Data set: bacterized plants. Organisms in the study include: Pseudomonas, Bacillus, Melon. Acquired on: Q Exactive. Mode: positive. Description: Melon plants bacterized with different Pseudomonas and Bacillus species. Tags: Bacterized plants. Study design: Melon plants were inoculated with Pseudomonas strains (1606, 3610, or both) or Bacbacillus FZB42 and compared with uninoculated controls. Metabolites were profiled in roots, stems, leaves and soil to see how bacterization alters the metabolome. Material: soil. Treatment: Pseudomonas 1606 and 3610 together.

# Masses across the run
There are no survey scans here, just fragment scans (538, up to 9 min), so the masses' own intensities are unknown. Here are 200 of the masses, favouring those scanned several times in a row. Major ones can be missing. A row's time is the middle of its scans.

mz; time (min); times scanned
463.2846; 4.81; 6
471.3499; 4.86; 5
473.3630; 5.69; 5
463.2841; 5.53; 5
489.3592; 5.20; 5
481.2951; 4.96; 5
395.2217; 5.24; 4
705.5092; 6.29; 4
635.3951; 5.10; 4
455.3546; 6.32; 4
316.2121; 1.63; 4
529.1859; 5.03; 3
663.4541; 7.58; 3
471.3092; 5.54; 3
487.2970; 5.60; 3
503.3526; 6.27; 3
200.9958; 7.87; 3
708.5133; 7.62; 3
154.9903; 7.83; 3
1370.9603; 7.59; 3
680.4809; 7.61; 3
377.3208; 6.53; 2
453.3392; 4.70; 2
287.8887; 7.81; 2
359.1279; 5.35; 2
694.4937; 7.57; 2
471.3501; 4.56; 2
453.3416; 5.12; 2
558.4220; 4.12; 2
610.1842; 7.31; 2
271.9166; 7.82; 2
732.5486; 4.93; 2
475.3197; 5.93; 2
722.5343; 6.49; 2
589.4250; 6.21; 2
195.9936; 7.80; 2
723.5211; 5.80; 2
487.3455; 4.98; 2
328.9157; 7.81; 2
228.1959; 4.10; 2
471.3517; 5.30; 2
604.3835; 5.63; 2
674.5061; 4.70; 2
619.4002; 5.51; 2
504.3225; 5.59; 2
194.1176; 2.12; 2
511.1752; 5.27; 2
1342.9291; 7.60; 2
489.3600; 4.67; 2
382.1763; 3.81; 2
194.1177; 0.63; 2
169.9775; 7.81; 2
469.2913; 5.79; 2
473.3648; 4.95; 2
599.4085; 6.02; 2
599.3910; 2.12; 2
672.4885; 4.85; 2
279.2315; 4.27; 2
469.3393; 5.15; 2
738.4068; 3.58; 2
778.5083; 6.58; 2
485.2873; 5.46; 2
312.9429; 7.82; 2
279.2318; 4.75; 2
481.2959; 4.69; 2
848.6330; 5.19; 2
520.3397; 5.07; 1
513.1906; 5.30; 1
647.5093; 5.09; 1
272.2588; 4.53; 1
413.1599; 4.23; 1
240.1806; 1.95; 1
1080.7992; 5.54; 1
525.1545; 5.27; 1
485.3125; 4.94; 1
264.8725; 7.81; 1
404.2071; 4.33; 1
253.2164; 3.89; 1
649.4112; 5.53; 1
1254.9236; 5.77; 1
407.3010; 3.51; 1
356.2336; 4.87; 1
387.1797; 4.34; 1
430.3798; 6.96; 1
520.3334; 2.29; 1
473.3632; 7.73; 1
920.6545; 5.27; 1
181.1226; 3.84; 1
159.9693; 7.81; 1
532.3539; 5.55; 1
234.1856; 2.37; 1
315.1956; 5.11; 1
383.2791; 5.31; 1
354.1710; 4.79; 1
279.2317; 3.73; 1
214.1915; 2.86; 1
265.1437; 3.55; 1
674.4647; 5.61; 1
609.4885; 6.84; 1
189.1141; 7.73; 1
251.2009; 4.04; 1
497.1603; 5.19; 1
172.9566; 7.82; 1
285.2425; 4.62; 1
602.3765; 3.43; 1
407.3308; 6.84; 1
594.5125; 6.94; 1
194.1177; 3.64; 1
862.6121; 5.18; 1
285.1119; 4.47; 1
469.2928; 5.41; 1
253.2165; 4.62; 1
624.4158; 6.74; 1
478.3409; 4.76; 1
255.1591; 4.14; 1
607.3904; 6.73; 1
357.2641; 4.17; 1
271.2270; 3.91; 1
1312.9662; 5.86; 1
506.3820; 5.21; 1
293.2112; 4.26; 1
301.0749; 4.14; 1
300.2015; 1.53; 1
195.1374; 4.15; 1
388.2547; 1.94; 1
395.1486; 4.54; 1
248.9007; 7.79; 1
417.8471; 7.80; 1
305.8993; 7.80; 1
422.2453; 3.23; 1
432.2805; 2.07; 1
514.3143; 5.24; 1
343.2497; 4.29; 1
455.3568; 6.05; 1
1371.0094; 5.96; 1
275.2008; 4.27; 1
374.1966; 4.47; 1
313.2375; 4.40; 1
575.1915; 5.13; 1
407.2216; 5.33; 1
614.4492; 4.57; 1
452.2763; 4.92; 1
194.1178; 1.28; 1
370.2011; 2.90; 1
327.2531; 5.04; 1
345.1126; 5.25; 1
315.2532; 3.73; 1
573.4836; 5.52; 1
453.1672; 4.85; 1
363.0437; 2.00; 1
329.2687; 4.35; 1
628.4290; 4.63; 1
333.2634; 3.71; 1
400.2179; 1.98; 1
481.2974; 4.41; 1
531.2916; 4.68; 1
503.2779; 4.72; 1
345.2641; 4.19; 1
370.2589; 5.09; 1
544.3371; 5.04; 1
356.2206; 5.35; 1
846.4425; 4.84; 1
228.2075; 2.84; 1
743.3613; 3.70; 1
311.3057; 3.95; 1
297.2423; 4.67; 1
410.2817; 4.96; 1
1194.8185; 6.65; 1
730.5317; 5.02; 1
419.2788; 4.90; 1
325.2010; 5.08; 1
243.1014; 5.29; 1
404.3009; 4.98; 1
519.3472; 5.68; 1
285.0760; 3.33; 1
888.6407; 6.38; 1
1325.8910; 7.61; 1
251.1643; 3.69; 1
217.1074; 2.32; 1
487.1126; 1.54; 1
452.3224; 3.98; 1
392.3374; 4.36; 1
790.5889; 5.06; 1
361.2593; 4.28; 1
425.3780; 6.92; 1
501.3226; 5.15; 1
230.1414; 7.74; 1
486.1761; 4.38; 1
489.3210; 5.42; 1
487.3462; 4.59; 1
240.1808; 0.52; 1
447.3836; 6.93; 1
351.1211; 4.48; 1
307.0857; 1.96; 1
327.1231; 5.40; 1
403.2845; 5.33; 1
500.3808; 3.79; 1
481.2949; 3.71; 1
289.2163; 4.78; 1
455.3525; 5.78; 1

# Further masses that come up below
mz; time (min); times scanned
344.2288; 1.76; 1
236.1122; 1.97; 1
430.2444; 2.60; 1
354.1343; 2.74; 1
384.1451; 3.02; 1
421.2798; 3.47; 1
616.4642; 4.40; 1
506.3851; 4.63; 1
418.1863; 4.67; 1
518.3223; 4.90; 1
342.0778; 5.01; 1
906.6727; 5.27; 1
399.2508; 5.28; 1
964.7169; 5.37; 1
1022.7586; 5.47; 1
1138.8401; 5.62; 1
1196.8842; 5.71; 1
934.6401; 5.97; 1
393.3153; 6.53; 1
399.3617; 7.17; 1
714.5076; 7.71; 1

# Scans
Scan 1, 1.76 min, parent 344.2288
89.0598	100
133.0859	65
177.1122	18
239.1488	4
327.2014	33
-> Best structure, with high confidence: heptaethylene glycol, OCCOCCOCCOCCOCCOCCOCCO (C14H30O8, [M+NH4]+). Estimated probability 0.96.
Candidates for C14H30O8 [M+NH4]+, with the chance of each: 96% heptaethylene glycol, OCCOCCOCCOCCOCCOCCOCCO; 4% something else
Fragment ions: 327.2014 = C14H31O8+ (loss of NH3); 177.1122 = C8H17O4+ from *CCOCCOCCOCCO; 133.0859 = C6H13O3+ from *CCOCCOCCO; 89.0598 = C4H9O2+ from *CCOCCO

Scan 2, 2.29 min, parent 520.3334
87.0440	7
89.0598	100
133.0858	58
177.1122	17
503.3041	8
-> [M+NH4]+ of undecaethylene glycol (C22H46O12); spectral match. OCCOCCOCCOCCOCCOCCOCCOCCOCCOCCOCCO Isomers are not excluded.
Fragment ions: 503.3041 = C22H47O12+ (loss of NH3); 177.1122 = C8H17O4+ from *CCOCCOCCOCCO; 133.0858 = C6H13O3+ from *CCOCCOCCO; 89.0598 = C4H9O2+ from *CCOCCO; 87.0440 = C4H7O2+

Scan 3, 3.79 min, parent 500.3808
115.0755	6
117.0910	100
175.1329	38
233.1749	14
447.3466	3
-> Likely PPG (8), CC(O)COC(C)COC(C)COC(C)COC(C)COC(C)COC(C)COC(C)CO (C24H50O9, [M+NH4]+). Estimated probability 0.76.
Candidates for C24H50O9 [M+NH4]+, with the chance of each: 76% PPG (8), CC(O)COC(C)COC(C)COC(C)COC(C)COC(C)COC(C)COC(C)CO; 5% OCCCOCCCOCCCOCCCOCCCOCCCOCCCOCCCO; 4% CC(O)COC(C)COC(C)COC(C)COCC(C)OCC(C)OCC(C)OCC(C)O; 15% something else
Fragment ions: 233.1749 = C12H25O4+; 175.1329 = C9H19O3+; 117.0910 = C6H13O2+; 115.0755 = C6H11O2+

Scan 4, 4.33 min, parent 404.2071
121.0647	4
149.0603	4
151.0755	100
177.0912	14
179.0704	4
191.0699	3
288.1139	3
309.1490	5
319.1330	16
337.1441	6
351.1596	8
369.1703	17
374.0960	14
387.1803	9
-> [M+NH4]+ of C22H26O6; best candidate, uncertain: Arctigenin methyl ether, COc1ccc(CC2COC(=O)C2Cc2ccc(OC)c(OC)c2)cc1OC. Estimated probability 0.64.
Candidates for C22H26O6 [M+NH4]+, with the chance of each: 64% Arctigenin methyl ether, COc1ccc(CC2COC(=O)C2Cc2ccc(OC)c(OC)c2)cc1OC; 5% CCOc1cc(CC2C(=O)OCC2Cc2ccc(OC)c(OC)c2)ccc1O; 31% something else
Fragment ions: 387.1803 = C22H27O6+ (loss of NH3); 369.1703 = C22H25O5+ (loss of H2O + NH3); 351.1596 = C22H23O4+ (loss of 2 H2O + NH3); 337.1441 = C21H21O4+; 319.1330 = C21H19O3+; 309.1490 = C20H21O3+; 177.0912 = C11H13O2+; 151.0755 = C9H11O2+

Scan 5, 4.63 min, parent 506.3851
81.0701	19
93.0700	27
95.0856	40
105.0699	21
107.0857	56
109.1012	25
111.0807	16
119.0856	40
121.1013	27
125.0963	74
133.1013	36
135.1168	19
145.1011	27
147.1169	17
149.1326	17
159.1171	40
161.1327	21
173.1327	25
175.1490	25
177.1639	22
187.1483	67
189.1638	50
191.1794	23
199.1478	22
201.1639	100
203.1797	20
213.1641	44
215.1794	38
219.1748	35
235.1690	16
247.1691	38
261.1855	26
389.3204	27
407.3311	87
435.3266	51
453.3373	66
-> Tentatively Asiatic Acid, CC1CCC2(C(=O)O)CCC3(C)C(=CCC4C5(C)CC(O)C(O)C(C)(CO)C5CCC43C)C2C1C or a related isomer (C30H48O5, [M+NH4]+). Estimated probability 0.63. Likely class: Prenol lipids.
Candidates for C30H48O5 [M+NH4]+, with the chance of each: 28% Asiatic Acid, CC1CCC2(C(=O)O)CCC3(C)C(=CCC4C5(C)CC(O)C(O)C(C)(CO)C5CCC43C)C2C1C; 12% bayogenin, CC1(C)CCC2(C(=O)O)CCC3(C)C(=CCC4C5(C)CC(O)C(O)C(C)(CO)C5CCC43C)C2C1; 9% uncaric acid, CC1CCC2(C(=O)O)CCC3(C)C(=CCC4C5(C)CCC(O)C(C)(C)C5C(O)CC43C)C2C1(C)O; 9% Uncargenin C, CC1(C)CCC2(C(=O)O)CCC3(C)C(=CCC4C5(C)CCC(O)C(C)(CO)C5C(O)CC43C)C2C1; 6% arjunic acid, CC1(C)CCC2(C(=O)O)CCC3(C)C(=CCC4C5(C)CC(O)C(O)C(C)(C)C5CCC43C)C2C1O; 36% something else
Fragment ions: 453.3373 = C30H45O3+ (loss of 2 H2O + NH3); 435.3266 = C30H43O2+; 407.3311 = C29H43O+; 389.3204 = C29H41+; 261.1855 = C17H25O2+; 247.1691 = C16H23O2+; 235.1690 = C15H23O2+; 219.1748 = C15H23O+; 215.1794 = C16H23+; 213.1641 = C16H21+; 203.1797 = C15H23+; 201.1639 = C15H21+; 199.1478 = C15H19+; 191.1794 = C14H23+; 189.1638 = C14H21+; 187.1483 = C14H19+; 177.1639 = C13H21+; 175.1490 = C13H19+; 173.1327 = C13H17+; 161.1327 = C12H17+; 159.1171 = C12H15+; 149.1326 = C11H17+; 147.1169 = C11H15+; 145.1011 = C11H13+; 135.1168 = C10H15+; 133.1013 = C10H13+; 125.0963 = C8H13O+; 119.0856 = C9H11+; 111.0807 = C7H11O+; 109.1012 = C8H13+; 107.0857 = C8H11+; 105.0699 = C8H9+; 95.0856 = C7H11+; 93.0700 = C7H9+; 81.0701 = C6H9+

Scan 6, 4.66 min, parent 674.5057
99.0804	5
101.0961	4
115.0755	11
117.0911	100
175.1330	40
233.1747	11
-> Likely PPG (11), CC(O)COC(C)COC(C)COC(C)COC(C)COC(C)COC(C)COC(C)COC(C)COC(C)COC(C)CO (C33H68O12, [M+NH4]+). Estimated probability 0.71.
Candidates for C33H68O12 [M+NH4]+, with the chance of each: 71% PPG (11), CC(O)COC(C)COC(C)COC(C)COC(C)COC(C)COC(C)COC(C)COC(C)COC(C)COC(C)CO; 29% something else
Fragment ions: 233.1747 = C12H25O4+; 175.1330 = C9H19O3+; 117.0911 = C6H13O2+; 115.0755 = C6H11O2+; 101.0961 = C6H13O+; 99.0804 = C6H11O+

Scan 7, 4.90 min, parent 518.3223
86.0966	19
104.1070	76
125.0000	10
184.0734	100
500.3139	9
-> [M+H]+ of LPC 18:3, C26H48NO7P (rule-based lipid annotation). The chain is known only by its carbons and double bonds.
Fragment ions: 500.3139 = C26H47NO6P+ (loss of H2O); 184.0734 = C5H15NO4P+; 125.0000 = C2H6O4P+; 104.1070 = C5H14NO+; 86.0966 = C5H12N+

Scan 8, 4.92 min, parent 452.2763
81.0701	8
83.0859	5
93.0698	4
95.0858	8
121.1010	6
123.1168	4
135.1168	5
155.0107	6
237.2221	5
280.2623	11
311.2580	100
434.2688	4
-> Level 3: LPE 16:1 | C21H42NO7P | [M+H]+.
Fragment ions: 434.2688 = C21H41NO6P+ (loss of H2O); 311.2580 = C19H35O3+ (loss of C2H8NO4P); 280.2623 = C18H34NO+ (loss of C3H9O6P); 237.2221 = C16H29O+; 155.0107 = C3H8O5P+; 135.1168 = C10H15+; 123.1168 = C9H15+; 95.0858 = C7H11+; 93.0698 = C7H9+; 83.0859 = C6H11+; 81.0701 = C6H9+

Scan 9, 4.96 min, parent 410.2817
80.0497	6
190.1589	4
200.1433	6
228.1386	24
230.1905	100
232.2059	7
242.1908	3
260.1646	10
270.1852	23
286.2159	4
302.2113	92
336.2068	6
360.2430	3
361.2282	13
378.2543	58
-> C25H35N3O2, [M+H]+: Marineosin a or an isomer (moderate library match). COC1CC(c2ccc[nH]2)=NC12OC(C)CC1CCCCCCCc3ccc([nH]3)C12.
Fragment ions: 378.2543 = C24H32N3O+ (loss of CH4O); 361.2282 = C24H29N2O+; 360.2430 = C24H30N3+; 336.2068 = C21H26N3O+ (loss of C4H10O); 302.2113 = C19H28NO2+ (loss of C6H8N2); 286.2159 = C19H28NO+ (loss of C6H8N2O); 270.1852 = C18H24NO+ (loss of C7H12N2O); 260.1646 = C16H22NO2+ (loss of C9H14N2); 242.1908 = C17H24N+ (loss of C8H12N2O2); 232.2059 = C16H26N+ (loss of C9H10N2O2); 230.1905 = C16H24N+ (loss of C9H12N2O2); 228.1386 = C15H18NO+ (loss of C10H18N2O); 200.1433 = C14H18N+; 190.1589 = C13H20N+; 80.0497 = C5H6N+

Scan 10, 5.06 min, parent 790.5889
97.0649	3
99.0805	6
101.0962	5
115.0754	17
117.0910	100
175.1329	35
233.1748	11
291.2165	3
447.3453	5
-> Likely CC(O)COC(C)COC(C)COC(C)COC(C)COC(C)COC(C)COC(C)COC(C)COC(C)COC(C)COC(C)COC(C)CO (C39H80O14, [M+NH4]+). Estimated probability 0.76.
Candidates for C39H80O14 [M+NH4]+, with the chance of each: 76% CC(O)COC(C)COC(C)COC(C)COC(C)COC(C)COC(C)COC(C)COC(C)COC(C)COC(C)COC(C)COC(C)CO; 24% something else
Fragment ions: 233.1748 = C12H25O4+; 175.1329 = C9H19O3+; 117.0910 = C6H13O2+; 115.0754 = C6H11O2+; 101.0962 = C6H13O+; 99.0805 = C6H11O+

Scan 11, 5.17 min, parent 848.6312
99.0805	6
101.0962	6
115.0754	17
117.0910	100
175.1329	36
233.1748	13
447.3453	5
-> Likely CC(O)COC(C)COC(C)COC(C)COC(C)COC(C)COC(C)COC(C)COC(C)COC(C)COC(C)COC(C)COC(C)COC(C)CO (C42H86O15, [M+NH4]+). Estimated probability 0.78.
Candidates for C42H86O15 [M+NH4]+, with the chance of each: 78% CC(O)COC(C)COC(C)COC(C)COC(C)COC(C)COC(C)COC(C)COC(C)COC(C)COC(C)COC(C)COC(C)COC(C)CO; 22% something else
Fragment ions: 447.3453 = C28H47O4+; 233.1748 = C12H25O4+; 175.1329 = C9H19O3+; 117.0910 = C6H13O2+; 115.0754 = C6H11O2+; 101.0962 = C6H13O+; 99.0805 = C6H11O+

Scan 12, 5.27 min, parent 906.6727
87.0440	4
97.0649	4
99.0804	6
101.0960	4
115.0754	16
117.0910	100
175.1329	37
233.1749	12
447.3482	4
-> Likely CC(O)COC(C)COC(C)COC(C)COC(C)COC(C)COC(C)COC(C)COC(C)COC(C)COC(C)COC(C)COC(C)COC(C)COC(C)CO (C45H92O16, [M+NH4]+). Estimated probability 0.77. Likely class: Organooxygen compounds.
Candidates for C45H92O16 [M+NH4]+, with the chance of each: 77% CC(O)COC(C)COC(C)COC(C)COC(C)COC(C)COC(C)COC(C)COC(C)COC(C)COC(C)COC(C)COC(C)COC(C)COC(C)CO; 23% something else
Fragment ions: 447.3482 = C28H47O4+; 233.1749 = C12H25O4+; 175.1329 = C9H19O3+; 117.0910 = C6H13O2+; 115.0754 = C6H11O2+; 101.0960 = C6H13O+; 99.0804 = C6H11O+

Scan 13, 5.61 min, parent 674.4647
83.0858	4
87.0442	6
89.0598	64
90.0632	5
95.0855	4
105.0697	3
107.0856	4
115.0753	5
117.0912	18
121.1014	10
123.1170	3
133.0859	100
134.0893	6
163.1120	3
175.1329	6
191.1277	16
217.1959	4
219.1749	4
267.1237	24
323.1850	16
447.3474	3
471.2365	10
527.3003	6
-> Likely CC(C)(C)c1cc(CCC(=O)OCC(CO)(CO)COC(=O)CCc2cc(C(C)(C)C)c(O)c(C(C)(C)C)c2)cc(C(C)(C)C)c1O (C39H60O8, [M+NH4]+). A better scan would help confirm this. Estimated probability 0.70.
Candidates for C39H60O8 [M+NH4]+, with the chance of each: 70% CC(C)(C)c1cc(CCC(=O)OCC(CO)(CO)COC(=O)CCc2cc(C(C)(C)C)c(O)c(C(C)(C)C)c2)cc(C(C)(C)C)c1O; 30% something else
Fragment ions: 323.1850 = C18H27O5+; 267.1237 = C14H19O5+; 191.1277 = C9H19O4+; 175.1329 = C9H19O3+; 117.0912 = C6H13O2+; 115.0753 = C6H11O2+; 95.0855 = C7H11+; 87.0442 = C4H7O2+

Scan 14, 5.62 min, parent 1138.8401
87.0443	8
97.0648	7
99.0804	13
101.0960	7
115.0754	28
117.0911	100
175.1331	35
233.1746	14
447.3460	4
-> [M+NH4]+ of C57H116O20; best candidate, uncertain: CC(O)COC(C)COC(C)COC(C)COC(C)COC(C)COC(C)COC(C)COC(C)COC(C)COC(C)COC(C)COC(C)COC(C)COC(C)COC(C)COC(C)COC(C)COC(C)CO. Estimated probability 0.62.
Candidates for C57H116O20 [M+NH4]+, with the chance of each: 62% CC(O)COC(C)COC(C)COC(C)COC(C)COC(C)COC(C)COC(C)COC(C)COC(C)COC(C)COC(C)COC(C)COC(C)COC(C)COC(C)COC(C)COC(C)COC(C)CO; 38% something else
Fragment ions: 447.3460 = C28H47O4+; 233.1746 = C12H25O4+; 175.1331 = C9H19O3+; 117.0911 = C6H13O2+; 115.0754 = C6H11O2+; 101.0960 = C6H13O+; 99.0804 = C6H11O+; 97.0648 = C6H9O+; 87.0443 = C4H7O2+

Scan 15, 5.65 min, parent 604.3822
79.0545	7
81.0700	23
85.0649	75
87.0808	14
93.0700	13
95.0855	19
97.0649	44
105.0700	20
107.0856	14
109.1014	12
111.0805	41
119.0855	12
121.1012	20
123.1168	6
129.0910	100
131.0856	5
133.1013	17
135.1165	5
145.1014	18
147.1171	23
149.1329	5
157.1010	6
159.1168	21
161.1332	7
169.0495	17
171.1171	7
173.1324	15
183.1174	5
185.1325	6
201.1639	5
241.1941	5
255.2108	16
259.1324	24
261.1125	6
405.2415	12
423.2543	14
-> [M+NH4]+ of C34H50O8; best candidate, uncertain: Tetronomycin, C=C1OC(=O)C(C(=O)C(C)C2C(C)CCCC2C=C(CO)C2OC(C=CCC3CCC(C(C)OC)O3)CCC2C)=C1O. Estimated probability 0.65.
Candidates for C34H50O8 [M+NH4]+, with the chance of each: 65% Tetronomycin, C=C1OC(=O)C(C(=O)C(C)C2C(C)CCCC2C=C(CO)C2OC(C=CCC3CCC(C(C)OC)O3)CCC2C)=C1O; 35% something else
Fragment ions: 261.1125 = C15H17O4+; 259.1324 = C16H19O3+; 255.2108 = C19H27+; 241.1941 = C18H25+; 201.1639 = C15H21+; 185.1325 = C14H17+; 183.1174 = C14H15+; 173.1324 = C13H17+; 171.1171 = C13H15+; 169.0495 = C8H9O4+; 161.1332 = C12H17+; 159.1168 = C12H15+; 157.1010 = C12H13+; 149.1329 = C11H17+; 147.1171 = C11H15+; 145.1014 = C11H13+; 135.1165 = C10H15+; 133.1013 = C10H13+; 131.0856 = C10H11+; 129.0910 = C7H13O2+; 123.1168 = C9H15+; 119.0855 = C9H11+; 111.0805 = C7H11O+; 109.1014 = C8H13+; 107.0856 = C8H11+; 105.0700 = C8H9+; 97.0649 = C6H9O+; 95.0855 = C7H11+; 93.0700 = C7H9+; 87.0808 = C5H11O+; 85.0649 = C5H9O+; 81.0700 = C6H9+; 79.0545 = C6H7+

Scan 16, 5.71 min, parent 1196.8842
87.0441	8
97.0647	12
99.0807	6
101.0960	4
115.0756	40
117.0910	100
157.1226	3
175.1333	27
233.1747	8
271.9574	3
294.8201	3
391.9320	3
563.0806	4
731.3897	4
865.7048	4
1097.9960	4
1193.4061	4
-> [M+NH4]+ of C60H122O21; best candidate, uncertain: CC(O)COC(C)COC(C)COC(C)COC(C)COC(C)COC(C)COC(C)COC(C)COC(C)COC(C)COC(C)COC(C)COC(C)COC(C)COC(C)COC(C)COC(C)COC(C)COC(C)CO. Estimated probability 0.64.
Candidates for C60H122O21 [M+NH4]+, with the chance of each: 64% CC(O)COC(C)COC(C)COC(C)COC(C)COC(C)COC(C)COC(C)COC(C)COC(C)COC(C)COC(C)COC(C)COC(C)COC(C)COC(C)COC(C)COC(C)COC(C)COC(C)CO; 36% something else
Fragment ions: 233.1747 = C12H25O4+; 175.1333 = C9H19O3+; 117.0910 = C6H13O2+; 115.0756 = C6H11O2+; 101.0960 = C6H13O+; 99.0807 = C6H11O+; 97.0647 = C6H9O+; 87.0441 = C4H7O2+

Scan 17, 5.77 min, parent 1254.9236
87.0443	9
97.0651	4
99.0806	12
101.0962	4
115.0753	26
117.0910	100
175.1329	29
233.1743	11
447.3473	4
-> Likely CC(O)COC(C)COC(C)COC(C)COC(C)COC(C)COC(C)COC(C)COC(C)COC(C)COC(C)COC(C)COC(C)COC(C)COC(C)COC(C)COC(C)COC(C)COC(C)COC(C)COC(C)CO (C63H128O22, [M+NH4]+). Estimated probability 0.77.
Candidates for C63H128O22 [M+NH4]+, with the chance of each: 77% CC(O)COC(C)COC(C)COC(C)COC(C)COC(C)COC(C)COC(C)COC(C)COC(C)COC(C)COC(C)COC(C)COC(C)COC(C)COC(C)COC(C)COC(C)COC(C)COC(C)COC(C)CO; 23% something else
Fragment ions: 447.3473 = C28H47O4+; 233.1743 = C12H25O4+; 175.1329 = C9H19O3+; 117.0910 = C6H13O2+; 115.0753 = C6H11O2+; 101.0962 = C6H13O+; 99.0806 = C6H11O+; 97.0651 = C6H9O+; 87.0443 = C4H7O2+

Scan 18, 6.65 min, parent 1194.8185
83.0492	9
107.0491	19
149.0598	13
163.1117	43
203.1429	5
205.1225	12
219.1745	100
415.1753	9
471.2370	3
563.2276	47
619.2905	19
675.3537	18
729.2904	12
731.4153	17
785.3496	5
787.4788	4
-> Likely Antioxidant 1010, CC(C)(C)c1cc(CCC(=O)OCC(COC(=O)CCc2cc(C(C)(C)C)c(O)c(C(C)(C)C)c2)(COC(=O)CCc2cc(C(C)(C)C)c(O)c(C(C)(C)C)c2)COC(=O)CCc2cc(C(C)(C)C)c(O)c(C(C)(C)C)c2)cc(C(C)(C)C)c1O (C73H108O12, [M+NH4]+). Estimated probability 0.85.
Candidates for C73H108O12 [M+NH4]+, with the chance of each: 85% Antioxidant 1010, CC(C)(C)c1cc(CCC(=O)OCC(COC(=O)CCc2cc(C(C)(C)C)c(O)c(C(C)(C)C)c2)(COC(=O)CCc2cc(C(C)(C)C)c(O)c(C(C)(C)C)c2)COC(=O)CCc2cc(C(C)(C)C)c(O)c(C(C)(C)C)c2)cc(C(C)(C)C)c1O; 15% something else
Fragment ions: 785.3496 = C45H53O12+; 731.4153 = C44H59O9+; 729.2904 = C41H45O12+; 675.3537 = C40H51O9+; 415.1753 = C23H27O7+; 219.1745 = C15H23O+ from *Cc1cc(C(C)(C)C)c(O)c(C(C)(C)C)c1; 205.1225 = C13H17O2+; 203.1429 = C14H19O+; 163.1117 = C11H15O+; 149.0598 = C9H9O2+; 107.0491 = C7H7O+ hydroxybenzyl; 83.0492 = C5H7O+

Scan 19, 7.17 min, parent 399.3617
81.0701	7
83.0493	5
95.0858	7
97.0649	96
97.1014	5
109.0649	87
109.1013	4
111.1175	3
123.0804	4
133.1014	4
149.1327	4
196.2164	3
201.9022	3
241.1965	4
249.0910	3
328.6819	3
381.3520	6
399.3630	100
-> Tentatively CCC(C)CCCC(C)C1CCC2C3CCC4=CC(=O)CCC4(C)C3CCC12C or a related isomer (C28H46O, [M+H]+). Estimated probability 0.50.
Fragment ions: 399.3630 = C28H47O+ (precursor); 381.3520 = C28H45+ (loss of H2O); 241.1965 = C18H25+ (loss of C10H22O); 149.1327 = C11H17+; 123.0804 = C8H11O+; 109.1013 = C8H13+; 109.0649 = C7H9O+; 97.1014 = C7H13+; 97.0649 = C6H9O+; 95.0858 = C7H11+; 83.0493 = C5H7O+; 81.0701 = C6H9+

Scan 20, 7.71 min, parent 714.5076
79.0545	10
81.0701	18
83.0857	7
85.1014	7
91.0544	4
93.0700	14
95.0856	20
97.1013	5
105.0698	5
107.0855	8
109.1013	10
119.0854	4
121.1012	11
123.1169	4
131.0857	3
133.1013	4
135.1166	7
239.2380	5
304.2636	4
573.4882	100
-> Fragments are those of a phosphatidylethanolamine. Mass fits PE 34:3, C39H72NO8P, as [M+H]+. Sum composition; the individual chains are not resolved.
Fragment ions: 573.4882 = C37H65O4+ (loss of C2H8NO4P); 304.2636 = C20H34NO+; 239.2380 = C16H31O+; 135.1166 = C10H15+; 123.1169 = C9H15+; 119.0854 = C9H11+; 109.1013 = C8H13+; 107.0855 = C8H11+; 105.0698 = C8H9+; 97.1013 = C7H13+; 95.0856 = C7H11+; 93.0700 = C7H9+; 91.0544 = C7H7+; 85.1014 = C6H13+; 83.0857 = C6H11+; 81.0701 = C6H9+; 79.0545 = C6H7+

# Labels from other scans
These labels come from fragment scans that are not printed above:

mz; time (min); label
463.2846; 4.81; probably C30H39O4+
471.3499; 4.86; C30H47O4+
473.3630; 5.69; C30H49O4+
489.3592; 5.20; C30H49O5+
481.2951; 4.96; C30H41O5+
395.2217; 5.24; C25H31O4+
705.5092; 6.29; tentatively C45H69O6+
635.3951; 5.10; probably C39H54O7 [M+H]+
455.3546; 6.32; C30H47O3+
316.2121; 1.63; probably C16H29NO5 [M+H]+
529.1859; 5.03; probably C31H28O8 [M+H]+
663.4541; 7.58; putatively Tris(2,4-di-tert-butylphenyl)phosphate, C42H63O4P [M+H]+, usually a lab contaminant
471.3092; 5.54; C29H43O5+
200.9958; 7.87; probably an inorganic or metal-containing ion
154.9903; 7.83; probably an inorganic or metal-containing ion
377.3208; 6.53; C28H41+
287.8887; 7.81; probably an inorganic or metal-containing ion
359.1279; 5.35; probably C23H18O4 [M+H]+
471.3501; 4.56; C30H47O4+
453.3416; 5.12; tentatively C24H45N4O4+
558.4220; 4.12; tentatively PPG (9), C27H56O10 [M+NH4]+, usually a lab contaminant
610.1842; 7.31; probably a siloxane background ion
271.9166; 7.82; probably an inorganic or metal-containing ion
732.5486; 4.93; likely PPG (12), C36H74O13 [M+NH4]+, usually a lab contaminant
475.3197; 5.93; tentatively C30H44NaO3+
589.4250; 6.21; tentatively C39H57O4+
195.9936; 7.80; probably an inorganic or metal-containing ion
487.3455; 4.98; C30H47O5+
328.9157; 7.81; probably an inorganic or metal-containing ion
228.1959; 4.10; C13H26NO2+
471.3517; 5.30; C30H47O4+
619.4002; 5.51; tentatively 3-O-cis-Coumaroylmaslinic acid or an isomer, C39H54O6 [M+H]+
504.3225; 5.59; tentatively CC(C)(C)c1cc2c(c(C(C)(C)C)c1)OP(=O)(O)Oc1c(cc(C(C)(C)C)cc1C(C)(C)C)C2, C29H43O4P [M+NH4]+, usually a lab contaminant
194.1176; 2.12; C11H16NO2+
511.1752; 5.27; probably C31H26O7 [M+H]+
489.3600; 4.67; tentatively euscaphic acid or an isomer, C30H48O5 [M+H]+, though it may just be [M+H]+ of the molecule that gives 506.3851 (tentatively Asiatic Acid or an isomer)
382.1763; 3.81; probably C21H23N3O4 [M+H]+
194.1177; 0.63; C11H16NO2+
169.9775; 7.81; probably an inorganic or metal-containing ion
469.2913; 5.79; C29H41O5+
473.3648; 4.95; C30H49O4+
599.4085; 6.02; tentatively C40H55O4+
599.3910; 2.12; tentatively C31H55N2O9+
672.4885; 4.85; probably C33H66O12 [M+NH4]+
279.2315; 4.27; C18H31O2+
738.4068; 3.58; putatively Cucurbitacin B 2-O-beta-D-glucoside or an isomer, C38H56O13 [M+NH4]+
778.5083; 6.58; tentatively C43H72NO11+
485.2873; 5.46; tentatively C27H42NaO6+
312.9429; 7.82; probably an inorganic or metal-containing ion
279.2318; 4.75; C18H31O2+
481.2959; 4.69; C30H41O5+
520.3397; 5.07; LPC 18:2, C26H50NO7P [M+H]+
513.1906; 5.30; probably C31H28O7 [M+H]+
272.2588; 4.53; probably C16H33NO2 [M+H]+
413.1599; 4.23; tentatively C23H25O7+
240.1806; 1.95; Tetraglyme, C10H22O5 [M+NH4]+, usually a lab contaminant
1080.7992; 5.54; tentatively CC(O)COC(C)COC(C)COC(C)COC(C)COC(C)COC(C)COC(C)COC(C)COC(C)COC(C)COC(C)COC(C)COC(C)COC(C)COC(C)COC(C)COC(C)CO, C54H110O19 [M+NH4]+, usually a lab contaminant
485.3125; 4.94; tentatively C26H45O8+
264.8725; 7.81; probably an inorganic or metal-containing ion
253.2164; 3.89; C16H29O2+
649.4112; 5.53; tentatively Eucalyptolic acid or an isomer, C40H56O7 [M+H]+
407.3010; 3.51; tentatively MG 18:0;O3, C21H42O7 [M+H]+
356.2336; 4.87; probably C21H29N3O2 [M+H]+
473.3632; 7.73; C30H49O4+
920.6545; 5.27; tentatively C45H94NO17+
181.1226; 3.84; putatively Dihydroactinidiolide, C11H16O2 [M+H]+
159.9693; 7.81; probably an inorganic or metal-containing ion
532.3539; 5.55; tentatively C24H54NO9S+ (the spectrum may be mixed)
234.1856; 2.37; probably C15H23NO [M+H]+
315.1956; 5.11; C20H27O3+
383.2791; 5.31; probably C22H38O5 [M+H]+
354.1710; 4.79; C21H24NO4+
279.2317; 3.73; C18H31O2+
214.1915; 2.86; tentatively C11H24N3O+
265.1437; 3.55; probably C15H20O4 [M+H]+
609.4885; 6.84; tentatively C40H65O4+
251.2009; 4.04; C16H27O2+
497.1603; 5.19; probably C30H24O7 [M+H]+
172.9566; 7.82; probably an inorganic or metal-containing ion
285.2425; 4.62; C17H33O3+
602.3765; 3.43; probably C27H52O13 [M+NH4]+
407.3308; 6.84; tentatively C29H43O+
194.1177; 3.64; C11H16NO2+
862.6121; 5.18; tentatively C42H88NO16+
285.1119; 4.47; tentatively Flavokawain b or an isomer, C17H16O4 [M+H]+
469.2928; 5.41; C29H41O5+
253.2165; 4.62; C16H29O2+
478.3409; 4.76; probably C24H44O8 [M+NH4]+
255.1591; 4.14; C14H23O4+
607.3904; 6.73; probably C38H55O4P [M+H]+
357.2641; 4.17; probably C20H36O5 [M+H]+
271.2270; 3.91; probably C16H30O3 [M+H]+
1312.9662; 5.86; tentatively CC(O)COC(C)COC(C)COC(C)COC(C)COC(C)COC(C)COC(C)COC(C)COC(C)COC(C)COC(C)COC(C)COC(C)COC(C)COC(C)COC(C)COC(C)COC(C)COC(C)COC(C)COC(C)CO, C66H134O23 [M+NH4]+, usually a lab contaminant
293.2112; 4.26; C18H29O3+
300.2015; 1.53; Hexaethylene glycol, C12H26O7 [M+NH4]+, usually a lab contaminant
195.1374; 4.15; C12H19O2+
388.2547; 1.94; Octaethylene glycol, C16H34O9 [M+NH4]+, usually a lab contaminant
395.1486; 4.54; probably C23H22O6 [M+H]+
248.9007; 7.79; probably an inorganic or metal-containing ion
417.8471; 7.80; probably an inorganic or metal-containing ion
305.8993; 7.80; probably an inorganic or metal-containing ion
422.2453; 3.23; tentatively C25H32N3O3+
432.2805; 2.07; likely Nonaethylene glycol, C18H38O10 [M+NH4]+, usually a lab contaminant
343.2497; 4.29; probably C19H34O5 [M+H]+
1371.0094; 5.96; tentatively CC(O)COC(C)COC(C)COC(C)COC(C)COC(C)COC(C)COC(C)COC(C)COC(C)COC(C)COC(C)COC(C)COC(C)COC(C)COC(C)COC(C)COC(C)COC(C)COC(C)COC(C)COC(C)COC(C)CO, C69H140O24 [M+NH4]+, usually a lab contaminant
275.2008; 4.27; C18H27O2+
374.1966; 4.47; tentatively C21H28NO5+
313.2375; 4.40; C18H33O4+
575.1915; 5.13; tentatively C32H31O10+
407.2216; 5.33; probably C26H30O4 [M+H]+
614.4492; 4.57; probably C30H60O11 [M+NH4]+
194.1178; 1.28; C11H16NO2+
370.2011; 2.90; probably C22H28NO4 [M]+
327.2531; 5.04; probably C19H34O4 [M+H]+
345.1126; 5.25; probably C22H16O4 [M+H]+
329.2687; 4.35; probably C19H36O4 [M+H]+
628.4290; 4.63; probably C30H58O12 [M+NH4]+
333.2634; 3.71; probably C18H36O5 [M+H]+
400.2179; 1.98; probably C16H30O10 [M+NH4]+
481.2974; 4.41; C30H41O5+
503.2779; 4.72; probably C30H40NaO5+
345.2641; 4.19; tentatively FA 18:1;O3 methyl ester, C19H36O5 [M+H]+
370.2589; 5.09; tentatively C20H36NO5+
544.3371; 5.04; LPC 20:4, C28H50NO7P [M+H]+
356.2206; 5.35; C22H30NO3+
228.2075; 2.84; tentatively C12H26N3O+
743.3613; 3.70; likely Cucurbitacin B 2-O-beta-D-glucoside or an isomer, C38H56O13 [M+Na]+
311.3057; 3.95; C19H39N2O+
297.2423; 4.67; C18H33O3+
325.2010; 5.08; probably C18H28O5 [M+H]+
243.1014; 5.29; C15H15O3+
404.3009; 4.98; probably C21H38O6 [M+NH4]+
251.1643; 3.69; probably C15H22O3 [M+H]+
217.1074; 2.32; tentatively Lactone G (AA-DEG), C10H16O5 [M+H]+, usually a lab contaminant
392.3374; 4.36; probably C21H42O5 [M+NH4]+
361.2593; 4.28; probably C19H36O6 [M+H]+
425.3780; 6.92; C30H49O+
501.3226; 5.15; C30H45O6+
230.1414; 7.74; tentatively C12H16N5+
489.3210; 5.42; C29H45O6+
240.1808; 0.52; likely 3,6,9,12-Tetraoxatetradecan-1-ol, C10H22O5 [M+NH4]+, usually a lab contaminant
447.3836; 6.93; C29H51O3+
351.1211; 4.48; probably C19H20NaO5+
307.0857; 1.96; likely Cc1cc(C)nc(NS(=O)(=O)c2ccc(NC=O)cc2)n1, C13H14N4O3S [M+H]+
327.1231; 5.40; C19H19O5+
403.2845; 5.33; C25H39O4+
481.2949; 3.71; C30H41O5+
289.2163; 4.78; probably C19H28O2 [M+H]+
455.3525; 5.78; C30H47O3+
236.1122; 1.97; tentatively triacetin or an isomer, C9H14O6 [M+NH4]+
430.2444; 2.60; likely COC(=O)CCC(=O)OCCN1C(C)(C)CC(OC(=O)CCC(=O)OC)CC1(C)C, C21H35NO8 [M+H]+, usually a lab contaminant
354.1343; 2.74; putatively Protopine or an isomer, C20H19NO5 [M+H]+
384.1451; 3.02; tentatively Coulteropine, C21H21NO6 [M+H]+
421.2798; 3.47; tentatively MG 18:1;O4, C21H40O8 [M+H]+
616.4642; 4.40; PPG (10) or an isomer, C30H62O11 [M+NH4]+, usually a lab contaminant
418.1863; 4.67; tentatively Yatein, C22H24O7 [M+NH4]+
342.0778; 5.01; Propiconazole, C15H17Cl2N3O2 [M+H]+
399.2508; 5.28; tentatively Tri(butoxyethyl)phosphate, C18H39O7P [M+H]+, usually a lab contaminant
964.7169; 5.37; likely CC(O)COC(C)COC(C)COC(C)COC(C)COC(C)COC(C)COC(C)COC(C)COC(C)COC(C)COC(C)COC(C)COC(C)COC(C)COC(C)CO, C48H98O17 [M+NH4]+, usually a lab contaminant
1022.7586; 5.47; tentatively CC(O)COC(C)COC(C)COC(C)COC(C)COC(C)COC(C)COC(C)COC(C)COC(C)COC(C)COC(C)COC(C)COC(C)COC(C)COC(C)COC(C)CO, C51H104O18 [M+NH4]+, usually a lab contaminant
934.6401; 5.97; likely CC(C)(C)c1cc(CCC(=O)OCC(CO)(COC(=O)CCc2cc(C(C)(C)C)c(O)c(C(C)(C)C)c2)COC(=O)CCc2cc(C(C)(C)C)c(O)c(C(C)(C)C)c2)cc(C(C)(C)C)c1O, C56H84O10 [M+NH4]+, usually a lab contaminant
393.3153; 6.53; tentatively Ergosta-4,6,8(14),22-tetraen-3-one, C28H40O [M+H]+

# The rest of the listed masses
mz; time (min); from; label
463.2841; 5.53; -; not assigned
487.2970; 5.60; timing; probably [M+H]+ of the molecule that gives 504.3225 (C29H43O4P), usually a lab contaminant
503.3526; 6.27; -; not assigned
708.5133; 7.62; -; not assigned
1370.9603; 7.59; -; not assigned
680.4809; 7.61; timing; probably [M+NH4]+ of the molecule that gives 663.4541 (putatively Tris(2,4-di-tert-butylphenyl)phosphate), usually a lab contaminant
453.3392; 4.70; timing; probably [M+H-2H2O]+ of the molecule that gives 506.3851 (tentatively Asiatic Acid or an isomer)
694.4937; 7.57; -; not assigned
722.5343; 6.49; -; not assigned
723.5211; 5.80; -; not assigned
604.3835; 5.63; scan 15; tentatively Tetronomycin, C34H50O8 [M+NH4]+
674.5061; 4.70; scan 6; likely PPG (11), C33H68O12 [M+NH4]+, usually a lab contaminant
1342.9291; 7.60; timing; probably [2M+NH4]+ of the molecule that gives 663.4541 (putatively Tris(2,4-di-tert-butylphenyl)phosphate), usually a lab contaminant
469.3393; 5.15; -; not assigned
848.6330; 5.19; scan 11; likely CC(O)COC(C)COC(C)COC(C)COC(C)COC(C)COC(C)COC(C)COC(C)COC(C)COC(C)COC(C)COC(C)COC(C)CO, C42H86O15 [M+NH4]+, usually a lab contaminant
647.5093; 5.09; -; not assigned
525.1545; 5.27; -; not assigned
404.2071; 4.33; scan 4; tentatively Arctigenin methyl ether, C22H26O6 [M+NH4]+
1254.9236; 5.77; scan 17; likely CC(O)COC(C)COC(C)COC(C)COC(C)COC(C)COC(C)COC(C)COC(C)COC(C)COC(C)COC(C)COC(C)COC(C)COC(C)COC(C)COC(C)COC(C)COC(C)COC(C)COC(C)CO, C63H128O22 [M+NH4]+, usually a lab contaminant
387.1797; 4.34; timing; probably [M+H]+ of the molecule that gives 404.2071 (tentatively Arctigenin methyl ether)
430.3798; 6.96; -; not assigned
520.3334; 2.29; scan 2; putatively undecaethylene glycol, C22H46O12 [M+NH4]+, usually a lab contaminant
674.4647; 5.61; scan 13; likely CC(C)(C)c1cc(CCC(=O)OCC(CO)(CO)COC(=O)CCc2cc(C(C)(C)C)c(O)c(C(C)(C)C)c2)cc(C(C)(C)C)c1O, C39H60O8 [M+NH4]+, usually a lab contaminant
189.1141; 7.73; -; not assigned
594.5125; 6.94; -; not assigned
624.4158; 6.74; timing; probably [M+NH4]+ of the molecule that gives 607.3904 (C38H55O4P)
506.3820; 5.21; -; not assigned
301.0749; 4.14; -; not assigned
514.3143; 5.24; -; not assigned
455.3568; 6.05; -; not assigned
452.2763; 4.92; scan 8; LPE 16:1, C21H42NO7P [M+H]+
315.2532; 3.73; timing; probably [M+H-H2O]+ of the molecule that gives 333.2634 (C18H36O5)
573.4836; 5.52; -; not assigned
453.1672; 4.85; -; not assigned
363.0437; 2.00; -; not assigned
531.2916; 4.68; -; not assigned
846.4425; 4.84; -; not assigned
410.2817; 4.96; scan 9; tentatively Marineosin a or an isomer, C25H35N3O2 [M+H]+
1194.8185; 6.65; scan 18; likely Antioxidant 1010, C73H108O12 [M+NH4]+, usually a lab contaminant
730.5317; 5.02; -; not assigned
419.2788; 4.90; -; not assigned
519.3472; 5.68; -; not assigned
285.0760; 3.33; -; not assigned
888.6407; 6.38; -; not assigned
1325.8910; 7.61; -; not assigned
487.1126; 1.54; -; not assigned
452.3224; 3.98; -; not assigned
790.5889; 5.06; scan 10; likely CC(O)COC(C)COC(C)COC(C)COC(C)COC(C)COC(C)COC(C)COC(C)COC(C)COC(C)COC(C)COC(C)CO, C39H80O14 [M+NH4]+, usually a lab contaminant
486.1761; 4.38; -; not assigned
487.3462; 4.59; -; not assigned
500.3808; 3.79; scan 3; likely PPG (8), C24H50O9 [M+NH4]+, usually a lab contaminant
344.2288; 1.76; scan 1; heptaethylene glycol, C14H30O8 [M+NH4]+, usually a lab contaminant
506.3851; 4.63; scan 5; tentatively Asiatic Acid or an isomer, C30H48O5 [M+NH4]+
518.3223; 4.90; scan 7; LPC 18:3, C26H48NO7P [M+H]+
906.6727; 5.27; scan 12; likely CC(O)COC(C)COC(C)COC(C)COC(C)COC(C)COC(C)COC(C)COC(C)COC(C)COC(C)COC(C)COC(C)COC(C)COC(C)CO, C45H92O16 [M+NH4]+, usually a lab contaminant
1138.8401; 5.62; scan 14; tentatively CC(O)COC(C)COC(C)COC(C)COC(C)COC(C)COC(C)COC(C)COC(C)COC(C)COC(C)COC(C)COC(C)COC(C)COC(C)COC(C)COC(C)COC(C)COC(C)CO, C57H116O20 [M+NH4]+, usually a lab contaminant
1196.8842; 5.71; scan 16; tentatively CC(O)COC(C)COC(C)COC(C)COC(C)COC(C)COC(C)COC(C)COC(C)COC(C)COC(C)COC(C)COC(C)COC(C)COC(C)COC(C)COC(C)COC(C)COC(C)COC(C)CO, C60H122O21 [M+NH4]+, usually a lab contaminant
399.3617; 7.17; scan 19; tentatively CCC(C)CCCC(C)C1CCC2C3CCC4=CC(=O)CCC4(C)C3CCC12C or an isomer, C28H46O [M+H]+
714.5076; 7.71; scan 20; PE 34:3, C39H72NO8P [M+H]+

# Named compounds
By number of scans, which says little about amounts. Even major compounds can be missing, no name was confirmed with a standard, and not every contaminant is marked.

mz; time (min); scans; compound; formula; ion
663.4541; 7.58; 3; putatively Tris(2,4-di-tert-butylphenyl)phosphate, usually a lab contaminant; C42H63O4P; [M+H]+
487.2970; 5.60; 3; tentatively CC(C)(C)c1cc2c(c(C(C)(C)C)c1)OP(=O)(O)Oc1c(cc(C(C)(C)C)cc1C(C)(C)C)C2, usually a lab contaminant; C29H43O4P; probably [M+H]+
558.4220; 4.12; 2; tentatively PPG (9), usually a lab contaminant; C27H56O10; [M+NH4]+
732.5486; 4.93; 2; likely PPG (12), usually a lab contaminant; C36H74O13; [M+NH4]+
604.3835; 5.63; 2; tentatively Tetronomycin; C34H50O8; [M+NH4]+
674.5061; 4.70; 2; likely PPG (11), usually a lab contaminant; C33H68O12; [M+NH4]+
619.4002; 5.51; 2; tentatively 3-O-cis-Coumaroylmaslinic acid or an isomer; C39H54O6; [M+H]+
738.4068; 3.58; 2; putatively Cucurbitacin B 2-O-beta-D-glucoside or an isomer; C38H56O13; [M+NH4]+
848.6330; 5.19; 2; likely CC(O)COC(C)COC(C)COC(C)COC(C)COC(C)COC(C)COC(C)COC(C)COC(C)COC(C)COC(C)COC(C)COC(C)CO, usually a lab contaminant; C42H86O15; [M+NH4]+
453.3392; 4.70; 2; tentatively Asiatic Acid or an isomer; C30H48O5; probably [M+H-2H2O]+
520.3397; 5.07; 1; LPC 18:2; C26H50NO7P; [M+H]+
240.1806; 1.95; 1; Tetraglyme, usually a lab contaminant; C10H22O5; [M+NH4]+
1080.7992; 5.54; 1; tentatively CC(O)COC(C)COC(C)COC(C)COC(C)COC(C)COC(C)COC(C)COC(C)COC(C)COC(C)COC(C)COC(C)COC(C)COC(C)COC(C)COC(C)COC(C)CO, usually a lab contaminant; C54H110O19; [M+NH4]+
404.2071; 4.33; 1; tentatively Arctigenin methyl ether; C22H26O6; [M+NH4]+
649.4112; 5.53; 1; tentatively Eucalyptolic acid or an isomer; C40H56O7; [M+H]+
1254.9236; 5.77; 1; likely CC(O)COC(C)COC(C)COC(C)COC(C)COC(C)COC(C)COC(C)COC(C)COC(C)COC(C)COC(C)COC(C)COC(C)COC(C)COC(C)COC(C)COC(C)COC(C)COC(C)COC(C)CO, usually a lab contaminant; C63H128O22; [M+NH4]+
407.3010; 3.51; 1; tentatively MG 18:0;O3; C21H42O7; [M+H]+
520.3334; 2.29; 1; putatively undecaethylene glycol, usually a lab contaminant; C22H46O12; [M+NH4]+
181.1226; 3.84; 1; putatively Dihydroactinidiolide; C11H16O2; [M+H]+
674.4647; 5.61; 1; likely CC(C)(C)c1cc(CCC(=O)OCC(CO)(CO)COC(=O)CCc2cc(C(C)(C)C)c(O)c(C(C)(C)C)c2)cc(C(C)(C)C)c1O, usually a lab contaminant; C39H60O8; [M+NH4]+
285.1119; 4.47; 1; tentatively Flavokawain b or an isomer; C17H16O4; [M+H]+
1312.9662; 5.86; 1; tentatively CC(O)COC(C)COC(C)COC(C)COC(C)COC(C)COC(C)COC(C)COC(C)COC(C)COC(C)COC(C)COC(C)COC(C)COC(C)COC(C)COC(C)COC(C)COC(C)COC(C)COC(C)COC(C)CO, usually a lab contaminant; C66H134O23; [M+NH4]+
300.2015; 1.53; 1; Hexaethylene glycol, usually a lab contaminant; C12H26O7; [M+NH4]+
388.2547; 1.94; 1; Octaethylene glycol, usually a lab contaminant; C16H34O9; [M+NH4]+
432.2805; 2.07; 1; likely Nonaethylene glycol, usually a lab contaminant; C18H38O10; [M+NH4]+
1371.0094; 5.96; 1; tentatively CC(O)COC(C)COC(C)COC(C)COC(C)COC(C)COC(C)COC(C)COC(C)COC(C)COC(C)COC(C)COC(C)COC(C)COC(C)COC(C)COC(C)COC(C)COC(C)COC(C)COC(C)COC(C)COC(C)CO, usually a lab contaminant; C69H140O24; [M+NH4]+
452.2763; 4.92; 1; LPE 16:1; C21H42NO7P; [M+H]+
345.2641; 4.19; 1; tentatively FA 18:1;O3 methyl ester; C19H36O5; [M+H]+
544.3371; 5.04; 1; LPC 20:4; C28H50NO7P; [M+H]+
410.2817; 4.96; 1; tentatively Marineosin a or an isomer; C25H35N3O2; [M+H]+
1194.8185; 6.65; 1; likely Antioxidant 1010, usually a lab contaminant; C73H108O12; [M+NH4]+
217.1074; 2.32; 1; tentatively Lactone G (AA-DEG), usually a lab contaminant; C10H16O5; [M+H]+
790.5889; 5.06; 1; likely CC(O)COC(C)COC(C)COC(C)COC(C)COC(C)COC(C)COC(C)COC(C)COC(C)COC(C)COC(C)COC(C)CO, usually a lab contaminant; C39H80O14; [M+NH4]+
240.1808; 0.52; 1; likely 3,6,9,12-Tetraoxatetradecan-1-ol, usually a lab contaminant; C10H22O5; [M+NH4]+
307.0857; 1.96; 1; likely Cc1cc(C)nc(NS(=O)(=O)c2ccc(NC=O)cc2)n1; C13H14N4O3S; [M+H]+
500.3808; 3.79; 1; likely PPG (8), usually a lab contaminant; C24H50O9; [M+NH4]+
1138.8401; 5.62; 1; tentatively CC(O)COC(C)COC(C)COC(C)COC(C)COC(C)COC(C)COC(C)COC(C)COC(C)COC(C)COC(C)COC(C)COC(C)COC(C)COC(C)COC(C)COC(C)COC(C)CO, usually a lab contaminant; C57H116O20; [M+NH4]+
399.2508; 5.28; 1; tentatively Tri(butoxyethyl)phosphate, usually a lab contaminant; C18H39O7P; [M+H]+
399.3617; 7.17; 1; tentatively CCC(C)CCCC(C)C1CCC2C3CCC4=CC(=O)CCC4(C)C3CCC12C or an isomer; C28H46O; [M+H]+
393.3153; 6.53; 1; tentatively Ergosta-4,6,8(14),22-tetraen-3-one; C28H40O; [M+H]+
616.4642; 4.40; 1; PPG (10) or an isomer, usually a lab contaminant; C30H62O11; [M+NH4]+
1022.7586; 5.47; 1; tentatively CC(O)COC(C)COC(C)COC(C)COC(C)COC(C)COC(C)COC(C)COC(C)COC(C)COC(C)COC(C)COC(C)COC(C)COC(C)COC(C)COC(C)CO, usually a lab contaminant; C51H104O18; [M+NH4]+
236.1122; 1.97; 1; tentatively triacetin or an isomer; C9H14O6; [M+NH4]+
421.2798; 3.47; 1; tentatively MG 18:1;O4; C21H40O8; [M+H]+
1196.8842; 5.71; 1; tentatively CC(O)COC(C)COC(C)COC(C)COC(C)COC(C)COC(C)COC(C)COC(C)COC(C)COC(C)COC(C)COC(C)COC(C)COC(C)COC(C)COC(C)COC(C)COC(C)COC(C)CO, usually a lab contaminant; C60H122O21; [M+NH4]+
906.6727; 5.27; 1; likely CC(O)COC(C)COC(C)COC(C)COC(C)COC(C)COC(C)COC(C)COC(C)COC(C)COC(C)COC(C)COC(C)COC(C)COC(C)CO, usually a lab contaminant; C45H92O16; [M+NH4]+
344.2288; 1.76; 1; heptaethylene glycol, usually a lab contaminant; C14H30O8; [M+NH4]+
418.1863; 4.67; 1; tentatively Yatein; C22H24O7; [M+NH4]+
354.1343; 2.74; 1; putatively Protopine or an isomer; C20H19NO5; [M+H]+
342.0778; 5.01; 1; Propiconazole; C15H17Cl2N3O2; [M+H]+
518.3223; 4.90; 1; LPC 18:3; C26H48NO7P; [M+H]+
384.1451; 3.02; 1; tentatively Coulteropine; C21H21NO6; [M+H]+
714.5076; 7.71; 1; PE 34:3; C39H72NO8P; [M+H]+
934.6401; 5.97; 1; likely CC(C)(C)c1cc(CCC(=O)OCC(CO)(COC(=O)CCc2cc(C(C)(C)C)c(O)c(C(C)(C)C)c2)COC(=O)CCc2cc(C(C)(C)C)c(O)c(C(C)(C)C)c2)cc(C(C)(C)C)c1O, usually a lab contaminant; C56H84O10; [M+NH4]+
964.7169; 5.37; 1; likely CC(O)COC(C)COC(C)COC(C)COC(C)COC(C)COC(C)COC(C)COC(C)COC(C)COC(C)COC(C)COC(C)COC(C)COC(C)COC(C)CO, usually a lab contaminant; C48H98O17; [M+NH4]+
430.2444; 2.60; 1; likely COC(=O)CCC(=O)OCCN1C(C)(C)CC(OC(=O)CCC(=O)OC)CC1(C)C, usually a lab contaminant; C21H35NO8; [M+H]+